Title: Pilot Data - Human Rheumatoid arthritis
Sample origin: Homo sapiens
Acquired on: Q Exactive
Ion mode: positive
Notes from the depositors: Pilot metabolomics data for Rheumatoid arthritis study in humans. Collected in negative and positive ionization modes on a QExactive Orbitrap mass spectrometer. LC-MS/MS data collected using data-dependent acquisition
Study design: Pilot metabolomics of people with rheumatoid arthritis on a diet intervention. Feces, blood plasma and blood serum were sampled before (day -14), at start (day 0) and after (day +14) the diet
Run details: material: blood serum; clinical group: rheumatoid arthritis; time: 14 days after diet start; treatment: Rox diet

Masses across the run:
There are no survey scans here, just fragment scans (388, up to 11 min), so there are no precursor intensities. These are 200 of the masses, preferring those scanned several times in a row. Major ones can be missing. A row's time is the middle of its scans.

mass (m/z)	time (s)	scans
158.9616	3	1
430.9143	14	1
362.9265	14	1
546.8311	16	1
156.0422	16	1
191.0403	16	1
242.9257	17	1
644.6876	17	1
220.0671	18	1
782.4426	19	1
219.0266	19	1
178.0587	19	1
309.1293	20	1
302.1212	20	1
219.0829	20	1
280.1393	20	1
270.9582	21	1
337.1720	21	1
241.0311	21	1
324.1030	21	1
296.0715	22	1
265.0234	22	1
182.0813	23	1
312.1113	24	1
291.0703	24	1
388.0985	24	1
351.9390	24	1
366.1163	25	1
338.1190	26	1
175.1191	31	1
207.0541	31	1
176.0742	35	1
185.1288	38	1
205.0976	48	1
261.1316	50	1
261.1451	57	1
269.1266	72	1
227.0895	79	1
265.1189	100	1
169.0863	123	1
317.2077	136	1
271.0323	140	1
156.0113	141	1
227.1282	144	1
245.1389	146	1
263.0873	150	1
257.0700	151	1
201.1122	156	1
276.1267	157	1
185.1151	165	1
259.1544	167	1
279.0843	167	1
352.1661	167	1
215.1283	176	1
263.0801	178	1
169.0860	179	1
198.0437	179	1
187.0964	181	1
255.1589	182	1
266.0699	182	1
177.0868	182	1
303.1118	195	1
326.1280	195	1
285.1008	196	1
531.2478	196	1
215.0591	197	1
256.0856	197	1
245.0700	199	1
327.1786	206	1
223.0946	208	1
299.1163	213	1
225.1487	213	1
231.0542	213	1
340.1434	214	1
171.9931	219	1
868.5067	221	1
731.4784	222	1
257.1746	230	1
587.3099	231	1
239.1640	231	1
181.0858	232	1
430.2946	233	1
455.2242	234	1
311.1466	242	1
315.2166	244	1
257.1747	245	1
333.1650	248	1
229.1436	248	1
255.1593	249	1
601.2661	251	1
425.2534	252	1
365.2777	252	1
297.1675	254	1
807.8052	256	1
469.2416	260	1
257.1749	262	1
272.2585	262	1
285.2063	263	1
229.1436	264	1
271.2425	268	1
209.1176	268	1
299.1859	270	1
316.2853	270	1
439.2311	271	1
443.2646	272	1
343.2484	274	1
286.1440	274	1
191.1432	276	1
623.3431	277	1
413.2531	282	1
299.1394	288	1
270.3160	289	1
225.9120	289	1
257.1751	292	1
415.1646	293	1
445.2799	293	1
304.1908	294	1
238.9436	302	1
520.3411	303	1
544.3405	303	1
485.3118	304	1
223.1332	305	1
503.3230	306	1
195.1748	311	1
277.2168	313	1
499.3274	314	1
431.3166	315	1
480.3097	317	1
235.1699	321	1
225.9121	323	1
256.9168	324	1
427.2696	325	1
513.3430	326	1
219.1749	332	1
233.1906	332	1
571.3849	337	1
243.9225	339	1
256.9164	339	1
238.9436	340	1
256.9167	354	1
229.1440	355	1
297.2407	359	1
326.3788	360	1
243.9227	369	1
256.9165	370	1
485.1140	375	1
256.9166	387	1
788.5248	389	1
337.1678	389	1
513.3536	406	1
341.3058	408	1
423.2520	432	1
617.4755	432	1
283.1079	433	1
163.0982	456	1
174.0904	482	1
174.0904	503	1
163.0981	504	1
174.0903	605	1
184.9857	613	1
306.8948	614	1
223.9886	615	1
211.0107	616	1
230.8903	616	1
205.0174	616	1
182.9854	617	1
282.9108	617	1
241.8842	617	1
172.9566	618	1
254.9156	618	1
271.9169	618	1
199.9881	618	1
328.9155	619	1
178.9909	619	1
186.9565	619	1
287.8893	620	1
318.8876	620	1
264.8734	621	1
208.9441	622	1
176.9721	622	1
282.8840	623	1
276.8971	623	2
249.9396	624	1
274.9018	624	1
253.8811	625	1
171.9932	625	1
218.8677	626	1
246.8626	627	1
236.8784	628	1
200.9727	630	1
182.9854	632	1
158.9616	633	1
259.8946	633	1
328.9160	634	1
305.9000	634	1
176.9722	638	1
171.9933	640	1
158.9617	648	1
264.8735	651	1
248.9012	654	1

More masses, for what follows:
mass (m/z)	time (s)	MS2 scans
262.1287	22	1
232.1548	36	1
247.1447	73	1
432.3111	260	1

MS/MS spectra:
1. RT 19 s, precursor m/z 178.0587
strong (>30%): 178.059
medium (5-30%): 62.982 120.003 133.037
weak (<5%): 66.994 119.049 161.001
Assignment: C6H9N3O2, seen as [M+Na]+; assigned to histidine, NC(Cc1c[nH]cn1)C(=O)O.

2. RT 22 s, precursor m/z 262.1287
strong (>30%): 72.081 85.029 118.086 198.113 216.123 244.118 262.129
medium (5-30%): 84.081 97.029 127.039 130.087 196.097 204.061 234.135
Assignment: Assigned product ions: 244.118 C11H18NO5+, 216.123 C10H18NO4+, 85.029 C4H5O2+. acylcarnitine; CAR 4:1;O2; C11H19NO6; [M+H]+. Only the carbons, unsaturation and extra oxygens of the chain are known.

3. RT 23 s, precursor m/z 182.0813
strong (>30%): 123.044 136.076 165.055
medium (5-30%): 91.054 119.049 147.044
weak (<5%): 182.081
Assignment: Peaks explained: 165.055 C9H9O3+, 136.076 C8H10NO+, 123.044 C7H7O2+, 119.049 C8H7O+. Neutral formula C9H11NO3 ([M+H]+); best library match Tyrosine, SMILES NC(Cc1ccc(O)cc1)C(=O)O. Belongs to Organic acids and derivatives / Carboxylic acids and derivatives.

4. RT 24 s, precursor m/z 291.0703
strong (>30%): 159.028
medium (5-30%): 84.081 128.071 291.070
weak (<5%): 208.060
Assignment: Tentatively Inosine, O=c1nc[nH]c2c1ncn2C1OC(CO)C(O)C1O or a related isomer (C10H12N4O5, [M+Na]+).
Chance of each structure for C10H12N4O5 [M+Na]+: Inosine, O=c1nc[nH]c2c1ncn2C1OC(CO)C(O)C1O: 0.37 | Allopurinol riboside, OCC1OC(n2ncc3c(O)ncnc32)C(O)C1O: 0.08 | none of these: 0.55

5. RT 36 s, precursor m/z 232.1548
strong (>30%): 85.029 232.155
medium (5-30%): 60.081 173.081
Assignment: CAR 4:0, C11H21NO4, [M+H]+; acylcarnitine by its class-specific fragments.

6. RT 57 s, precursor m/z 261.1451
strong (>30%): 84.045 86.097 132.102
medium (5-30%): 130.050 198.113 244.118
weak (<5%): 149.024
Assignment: Characteristic ions: 86.097 leucine/isoleucine immonium. [M+H]+ of gamma-Glutamylleucine (C11H20N2O5); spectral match. C(O)(CCC(N)C(=O)O)=NC(CC(C)C)C(=O)O Isomers are not excluded. Belongs to Carboxylic acids and derivatives.

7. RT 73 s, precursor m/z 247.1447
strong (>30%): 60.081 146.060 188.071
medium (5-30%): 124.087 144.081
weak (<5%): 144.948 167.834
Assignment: [M]+ of C14H19N2O2, probably Hypaphorine, C[N+](C)(C)C(Cc1c[nH]c2ccccc12)C(=O)O. Likely class: Carboxylic acids and derivatives.
Chance of each structure for C14H19N2O2 [M]+: Hypaphorine, C[N+](C)(C)C(Cc1c[nH]c2ccccc12)C(=O)O: 0.89 | none of these: 0.11

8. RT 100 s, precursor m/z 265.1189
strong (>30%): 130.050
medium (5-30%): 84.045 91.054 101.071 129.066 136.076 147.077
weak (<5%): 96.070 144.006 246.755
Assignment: Level 2: Phenylacetylglutamine | C13H16N2O4 | [M+H]+ | N=C(O)CCC(N=C(O)Cc1ccccc1)C(=O)O. Compound class: Organic acids and derivatives / Carboxylic acids and derivatives.

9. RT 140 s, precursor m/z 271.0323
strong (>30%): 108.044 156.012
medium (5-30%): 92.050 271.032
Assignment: Putatively sulfamethizole (C9H10N4O2S2, [M+H]+): Cc1nnc(NS(=O)(=O)c2ccc(N)cc2)s1. Class: Benzenoids > Benzene and substituted derivatives.

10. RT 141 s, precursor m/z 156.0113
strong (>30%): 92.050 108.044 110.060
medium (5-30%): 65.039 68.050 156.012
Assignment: Peaks explained: 108.044 C6H6NO+, 92.050 C6H6N+. C6H7NO3S, seen as [M+H-H2O]+; assigned to Sulfanilic acid, Nc1ccc(S(=O)(=O)O)cc1. Likely class: Benzene and substituted derivatives.
Chance of each structure for C6H7NO3S [M+H-H2O]+: Sulfanilic acid, Nc1ccc(S(=O)(=O)O)cc1: 0.99 | none of these: 0.01

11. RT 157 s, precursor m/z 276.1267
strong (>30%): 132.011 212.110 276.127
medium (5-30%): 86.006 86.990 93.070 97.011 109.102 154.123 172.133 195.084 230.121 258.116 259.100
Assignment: [M+H]+ of C12H21NO4S; best candidate, uncertain: 2-(7-carboxyheptyl)-1,3-thiazolidine-4-carboxylic acid, O=C(O)CCCCCCCC1NC(C(=O)O)CS1. Likely class: Carboxylic acids and derivatives.
Chance of each structure for C12H21NO4S [M+H]+: 2-(7-carboxyheptyl)-1,3-thiazolidine-4-carboxylic acid, O=C(O)CCCCCCCC1NC(C(=O)O)CS1: 0.68 | none of these: 0.32

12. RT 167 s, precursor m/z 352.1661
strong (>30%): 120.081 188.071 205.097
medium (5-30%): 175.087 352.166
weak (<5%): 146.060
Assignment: Marker ions: 120.081 phenylalanine immonium. Putatively H-phe-trp-oh (C20H21N3O3, [M+H]+): NC(Cc1ccccc1)C(=O)NC(Cc1c[nH]c2ccccc12)C(=O)O. Class: Organic acids and derivatives / Carboxylic acids and derivatives.

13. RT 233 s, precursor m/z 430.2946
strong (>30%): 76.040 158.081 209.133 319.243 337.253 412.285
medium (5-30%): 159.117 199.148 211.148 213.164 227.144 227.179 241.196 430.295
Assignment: Level 2: glycocholic acid | C26H43NO6 | [M+H-2H2O]+ | C1CC(O)CC2CC(O)C3C(CC(O)C4(C)C(C(C)CCC(O)=NCC(=O)O)CCC34)C12C A positional isomer or stereoisomer could give the same spectrum. Compound class: Lipids and lipid-like molecules > Steroids and steroid derivatives.

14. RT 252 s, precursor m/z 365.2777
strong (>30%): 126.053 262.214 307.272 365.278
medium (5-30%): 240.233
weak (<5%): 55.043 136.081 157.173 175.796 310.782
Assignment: Fragment formulas: 307.272 C17H36N2NaO+, 262.214 C15H29NNaO+, 240.233 C15H30NO+, 126.053 C4H9NNaO2+. [M+Na]+ of C19H38N2O3: Lauramidopropyl betaine, CCCCCCCCCCCC(=O)NCCC[N+](C)(C)CC(=O)[O-], or an isomer much like it. Likely class: Carboxylic acids and derivatives.

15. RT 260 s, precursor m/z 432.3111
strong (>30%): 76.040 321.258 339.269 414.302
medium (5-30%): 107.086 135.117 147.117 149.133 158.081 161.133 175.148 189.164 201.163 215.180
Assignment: Peaks explained: 414.302 C26H40NO3+, 339.269 C24H35O+, 321.258 C24H33+, 76.040 C2H6NO2+. Level 2: Glycoursodeoxycholic acid | C26H43NO5 | [M+H-H2O]+ | CC(CCC(=O)NCC(=O)O)C1CCC2C3C(O)CC4CC(O)CCC4(C)C3CCC12C. Class: Lipids and lipid-like molecules > Steroids and steroid derivatives.

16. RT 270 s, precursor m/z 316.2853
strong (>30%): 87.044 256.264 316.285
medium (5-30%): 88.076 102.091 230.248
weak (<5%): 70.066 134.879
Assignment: Tentatively 2-[dodecyl(2-hydroxyethyl)amino]ethyl acetate, CCCCCCCCCCCCN(CCO)CCOC(C)=O or a related isomer (C18H37NO3, [M+H]+).

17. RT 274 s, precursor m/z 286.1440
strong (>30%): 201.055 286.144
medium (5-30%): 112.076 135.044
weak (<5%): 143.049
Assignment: C17H19NO3, seen as [M+H]+. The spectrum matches Piperine, O=C(C=CC=Cc1ccc2c(c1)OCO2)N1CCCCC1 (MSI level 2). (Alkaloids and derivatives)

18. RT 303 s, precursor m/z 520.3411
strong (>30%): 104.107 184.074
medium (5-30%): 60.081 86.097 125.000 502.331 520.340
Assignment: Level 3: LPC 18:2 | C26H50NO7P | [M+H]+.

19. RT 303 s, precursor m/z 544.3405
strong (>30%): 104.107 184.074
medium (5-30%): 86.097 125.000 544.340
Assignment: Assigned ions: 184.074 C5H15NO4P+, 104.107 C5H14NO+, 86.097 C5H12N+. Fragments are those of a lysophosphatidylcholine. Mass fits LPC 20:4, C28H50NO7P, as [M+H]+.

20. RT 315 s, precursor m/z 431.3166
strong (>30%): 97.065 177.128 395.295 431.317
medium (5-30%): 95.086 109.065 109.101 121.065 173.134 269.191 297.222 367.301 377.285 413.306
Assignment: C27H42O4, seen as [M+H]+; assigned to CC(CCCC(C)C1CCC2C3C(O)CC4=CC(=O)CCC4(C)C3CCC12C)C(=O)O. Likely class: Steroids and steroid derivatives.
Chance of each structure for C27H42O4 [M+H]+: CC(CCCC(C)C1CCC2C3C(O)CC4=CC(=O)CCC4(C)C3CCC12C)C(=O)O: 0.95 | none of these: 0.05

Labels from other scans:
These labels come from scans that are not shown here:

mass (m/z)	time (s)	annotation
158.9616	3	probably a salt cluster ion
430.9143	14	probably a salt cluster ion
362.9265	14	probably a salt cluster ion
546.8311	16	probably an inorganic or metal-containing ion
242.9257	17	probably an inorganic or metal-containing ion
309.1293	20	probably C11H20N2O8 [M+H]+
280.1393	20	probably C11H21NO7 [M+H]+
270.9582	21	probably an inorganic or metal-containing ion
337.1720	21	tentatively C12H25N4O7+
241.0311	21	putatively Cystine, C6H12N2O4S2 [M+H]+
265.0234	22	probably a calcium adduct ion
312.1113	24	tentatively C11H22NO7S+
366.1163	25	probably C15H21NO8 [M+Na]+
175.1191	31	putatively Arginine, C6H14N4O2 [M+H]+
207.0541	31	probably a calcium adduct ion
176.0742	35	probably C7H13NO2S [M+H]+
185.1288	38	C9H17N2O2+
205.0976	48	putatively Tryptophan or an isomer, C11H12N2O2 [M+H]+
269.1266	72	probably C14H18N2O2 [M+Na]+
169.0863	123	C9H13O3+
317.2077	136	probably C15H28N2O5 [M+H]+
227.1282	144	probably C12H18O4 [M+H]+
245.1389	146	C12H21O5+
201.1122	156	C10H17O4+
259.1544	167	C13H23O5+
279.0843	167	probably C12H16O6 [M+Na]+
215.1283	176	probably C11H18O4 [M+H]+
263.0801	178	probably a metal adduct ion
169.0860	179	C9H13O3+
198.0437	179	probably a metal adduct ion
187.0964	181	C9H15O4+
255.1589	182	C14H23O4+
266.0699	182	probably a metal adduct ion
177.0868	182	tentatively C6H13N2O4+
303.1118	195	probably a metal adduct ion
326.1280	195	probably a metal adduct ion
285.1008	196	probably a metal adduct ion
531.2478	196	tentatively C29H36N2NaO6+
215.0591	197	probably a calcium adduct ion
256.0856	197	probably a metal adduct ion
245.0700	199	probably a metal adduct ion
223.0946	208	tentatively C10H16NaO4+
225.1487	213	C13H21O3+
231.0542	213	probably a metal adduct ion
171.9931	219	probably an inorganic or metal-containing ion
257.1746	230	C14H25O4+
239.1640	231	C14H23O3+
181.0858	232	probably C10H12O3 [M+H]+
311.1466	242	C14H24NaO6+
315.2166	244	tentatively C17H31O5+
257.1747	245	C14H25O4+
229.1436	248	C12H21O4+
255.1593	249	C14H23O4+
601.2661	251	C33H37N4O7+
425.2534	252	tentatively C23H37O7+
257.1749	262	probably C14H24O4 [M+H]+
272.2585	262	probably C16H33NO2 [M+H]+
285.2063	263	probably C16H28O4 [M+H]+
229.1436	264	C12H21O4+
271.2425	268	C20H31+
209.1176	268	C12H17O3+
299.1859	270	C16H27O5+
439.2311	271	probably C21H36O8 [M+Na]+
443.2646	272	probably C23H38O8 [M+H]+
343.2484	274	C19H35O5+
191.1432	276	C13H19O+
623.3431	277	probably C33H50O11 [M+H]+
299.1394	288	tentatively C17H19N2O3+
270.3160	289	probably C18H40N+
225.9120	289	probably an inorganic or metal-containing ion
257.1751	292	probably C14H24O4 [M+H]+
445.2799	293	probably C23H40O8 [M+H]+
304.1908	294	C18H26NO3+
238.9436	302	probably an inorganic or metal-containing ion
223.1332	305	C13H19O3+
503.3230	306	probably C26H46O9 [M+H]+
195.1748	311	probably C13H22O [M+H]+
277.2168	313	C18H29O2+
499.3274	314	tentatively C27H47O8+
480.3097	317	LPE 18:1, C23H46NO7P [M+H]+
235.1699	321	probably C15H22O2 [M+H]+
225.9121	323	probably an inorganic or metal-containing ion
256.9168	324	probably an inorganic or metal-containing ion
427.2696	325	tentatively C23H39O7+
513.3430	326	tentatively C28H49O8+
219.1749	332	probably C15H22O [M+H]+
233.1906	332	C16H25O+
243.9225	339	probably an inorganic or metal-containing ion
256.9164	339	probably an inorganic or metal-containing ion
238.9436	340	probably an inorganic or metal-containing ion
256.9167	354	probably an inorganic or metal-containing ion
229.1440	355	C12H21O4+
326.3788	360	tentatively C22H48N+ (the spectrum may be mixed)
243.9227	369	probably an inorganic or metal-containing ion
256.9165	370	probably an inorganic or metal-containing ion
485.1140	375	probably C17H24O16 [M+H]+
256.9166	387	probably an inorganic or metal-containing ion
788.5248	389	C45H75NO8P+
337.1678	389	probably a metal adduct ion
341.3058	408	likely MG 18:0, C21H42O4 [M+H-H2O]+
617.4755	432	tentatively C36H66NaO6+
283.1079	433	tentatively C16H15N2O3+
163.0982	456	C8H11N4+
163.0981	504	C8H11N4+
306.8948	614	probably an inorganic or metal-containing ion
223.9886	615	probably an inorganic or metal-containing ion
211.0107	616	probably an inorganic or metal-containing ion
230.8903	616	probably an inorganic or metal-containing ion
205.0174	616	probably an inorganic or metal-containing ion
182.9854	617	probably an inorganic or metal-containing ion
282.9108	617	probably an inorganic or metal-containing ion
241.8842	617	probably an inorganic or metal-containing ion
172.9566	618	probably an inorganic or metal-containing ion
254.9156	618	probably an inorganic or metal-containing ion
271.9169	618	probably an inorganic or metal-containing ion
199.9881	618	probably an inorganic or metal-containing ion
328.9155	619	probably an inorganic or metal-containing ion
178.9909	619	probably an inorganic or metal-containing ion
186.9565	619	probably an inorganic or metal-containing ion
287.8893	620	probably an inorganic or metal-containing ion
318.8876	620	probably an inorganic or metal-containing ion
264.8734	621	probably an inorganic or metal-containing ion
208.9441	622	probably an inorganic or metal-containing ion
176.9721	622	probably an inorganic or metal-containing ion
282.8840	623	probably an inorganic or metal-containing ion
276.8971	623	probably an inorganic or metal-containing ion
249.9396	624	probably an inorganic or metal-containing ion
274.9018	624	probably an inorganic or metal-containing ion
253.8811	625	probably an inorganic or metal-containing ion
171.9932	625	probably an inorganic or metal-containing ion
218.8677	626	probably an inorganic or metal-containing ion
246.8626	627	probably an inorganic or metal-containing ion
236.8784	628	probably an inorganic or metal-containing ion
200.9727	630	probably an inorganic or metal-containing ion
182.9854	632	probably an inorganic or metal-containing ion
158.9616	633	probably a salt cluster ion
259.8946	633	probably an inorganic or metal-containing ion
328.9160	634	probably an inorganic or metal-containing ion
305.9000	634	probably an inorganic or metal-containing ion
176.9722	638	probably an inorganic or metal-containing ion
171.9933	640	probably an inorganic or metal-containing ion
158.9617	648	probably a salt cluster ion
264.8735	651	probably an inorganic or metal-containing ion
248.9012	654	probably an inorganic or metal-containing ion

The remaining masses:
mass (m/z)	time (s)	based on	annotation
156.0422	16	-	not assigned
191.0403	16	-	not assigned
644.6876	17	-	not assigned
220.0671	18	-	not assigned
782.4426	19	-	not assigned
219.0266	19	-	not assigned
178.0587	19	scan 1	likely histidine, C6H9N3O2 [M+Na]+
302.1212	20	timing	probably [M+Na]+ of the molecule that gives 280.1393 (C11H21NO7)
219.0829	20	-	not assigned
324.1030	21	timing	probably [M+2Na-H]+ of the molecule that gives 280.1393 (C11H21NO7)
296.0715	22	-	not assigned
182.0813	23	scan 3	putatively Tyrosine, C9H11NO3 [M+H]+
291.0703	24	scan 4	tentatively Inosine or an isomer, C10H12N4O5 [M+Na]+
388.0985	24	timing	probably [M+2Na-H]+ of the molecule that gives 366.1163 (C15H21NO8)
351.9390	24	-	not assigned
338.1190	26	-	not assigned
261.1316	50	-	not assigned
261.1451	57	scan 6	putatively gamma-Glutamylleucine or an isomer, C11H20N2O5 [M+H]+
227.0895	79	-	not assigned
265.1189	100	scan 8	putatively Phenylacetylglutamine, C13H16N2O4 [M+H]+
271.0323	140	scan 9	putatively sulfamethizole, C9H10N4O2S2 [M+H]+, often an added standard
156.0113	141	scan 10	Sulfanilic acid, C6H7NO3S [M+H-H2O]+, usually a lab contaminant
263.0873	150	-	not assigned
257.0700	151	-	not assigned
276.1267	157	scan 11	tentatively 2-(7-carboxyheptyl)-1,3-thiazolidine-4-carboxylic acid, C12H21NO4S [M+H]+
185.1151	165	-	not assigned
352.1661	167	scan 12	putatively H-phe-trp-oh, C20H21N3O3 [M+H]+
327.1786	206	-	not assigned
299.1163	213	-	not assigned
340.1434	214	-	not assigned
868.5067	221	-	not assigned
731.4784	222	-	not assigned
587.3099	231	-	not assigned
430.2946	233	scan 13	putatively glycocholic acid, C26H43NO6 [M+H-2H2O]+
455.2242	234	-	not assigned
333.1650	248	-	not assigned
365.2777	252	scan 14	Lauramidopropyl betaine or an isomer, C19H38N2O3 [M+Na]+, usually a lab contaminant
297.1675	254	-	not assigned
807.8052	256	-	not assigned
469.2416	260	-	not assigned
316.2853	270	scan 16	tentatively 2-[dodecyl(2-hydroxyethyl)amino]ethyl acetate or an isomer, C18H37NO3 [M+H]+, usually a lab contaminant
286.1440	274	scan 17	putatively Piperine, C17H19NO3 [M+H]+
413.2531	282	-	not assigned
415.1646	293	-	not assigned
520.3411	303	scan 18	LPC 18:2, C26H50NO7P [M+H]+
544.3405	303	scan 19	LPC 20:4, C28H50NO7P [M+H]+
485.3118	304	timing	probably [M+H-H2O]+ of the molecule that gives 503.3230 (C26H46O9)
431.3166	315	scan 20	CC(CCCC(C)C1CCC2C3C(O)CC4=CC(=O)CCC4(C)C3CCC12C)C(=O)O, C27H42O4 [M+H]+
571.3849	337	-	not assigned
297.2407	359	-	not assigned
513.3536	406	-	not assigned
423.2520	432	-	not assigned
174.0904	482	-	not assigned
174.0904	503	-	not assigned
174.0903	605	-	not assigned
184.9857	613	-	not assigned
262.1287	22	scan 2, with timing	CAR 4:1;O2, C11H19NO6 [M+H]+, though it may just be [M+H-H2O]+ of the molecule that gives 280.1393 (C11H21NO7)
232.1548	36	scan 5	CAR 4:0, C11H21NO4 [M+H]+
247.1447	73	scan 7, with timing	likely Hypaphorine, C14H19N2O2 [M]+, though it may just be [M+H]+ of the molecule that gives 269.1266 (C14H18N2O2)
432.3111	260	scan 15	putatively Glycoursodeoxycholic acid, C26H43NO5 [M+H-H2O]+

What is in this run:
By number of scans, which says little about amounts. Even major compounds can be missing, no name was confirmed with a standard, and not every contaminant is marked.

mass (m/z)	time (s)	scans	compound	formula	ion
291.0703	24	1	tentatively Inosine or an isomer	C10H12N4O5	[M+Na]+
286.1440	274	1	putatively Piperine	C17H19NO3	[M+H]+
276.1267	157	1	tentatively 2-(7-carboxyheptyl)-1,3-thiazolidine-4-carboxylic acid	C12H21NO4S	[M+H]+
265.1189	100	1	putatively Phenylacetylglutamine	C13H16N2O4	[M+H]+
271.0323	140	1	putatively sulfamethizole, often an added standard	C9H10N4O2S2	[M+H]+
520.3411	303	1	LPC 18:2	C26H50NO7P	[M+H]+
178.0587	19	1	likely histidine	C6H9N3O2	[M+Na]+
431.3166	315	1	CC(CCCC(C)C1CCC2C3C(O)CC4=CC(=O)CCC4(C)C3CCC12C)C(=O)O	C27H42O4	[M+H]+
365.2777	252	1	Lauramidopropyl betaine or an isomer, usually a lab contaminant	C19H38N2O3	[M+Na]+
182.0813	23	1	putatively Tyrosine	C9H11NO3	[M+H]+
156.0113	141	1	Sulfanilic acid, usually a lab contaminant	C6H7NO3S	[M+H-H2O]+
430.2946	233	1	putatively glycocholic acid	C26H43NO6	[M+H-2H2O]+
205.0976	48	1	putatively Tryptophan or an isomer	C11H12N2O2	[M+H]+
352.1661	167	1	putatively H-phe-trp-oh	C20H21N3O3	[M+H]+
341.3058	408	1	likely MG 18:0	C21H42O4	[M+H-H2O]+
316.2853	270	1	tentatively 2-[dodecyl(2-hydroxyethyl)amino]ethyl acetate or an isomer, usually a lab contaminant	C18H37NO3	[M+H]+
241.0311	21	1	putatively Cystine	C6H12N2O4S2	[M+H]+
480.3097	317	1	LPE 18:1	C23H46NO7P	[M+H]+
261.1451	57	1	putatively gamma-Glutamylleucine or an isomer	C11H20N2O5	[M+H]+
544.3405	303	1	LPC 20:4	C28H50NO7P	[M+H]+
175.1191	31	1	putatively Arginine	C6H14N4O2	[M+H]+
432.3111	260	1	putatively Glycoursodeoxycholic acid	C26H43NO5	[M+H-H2O]+
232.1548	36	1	CAR 4:0	C11H21NO4	[M+H]+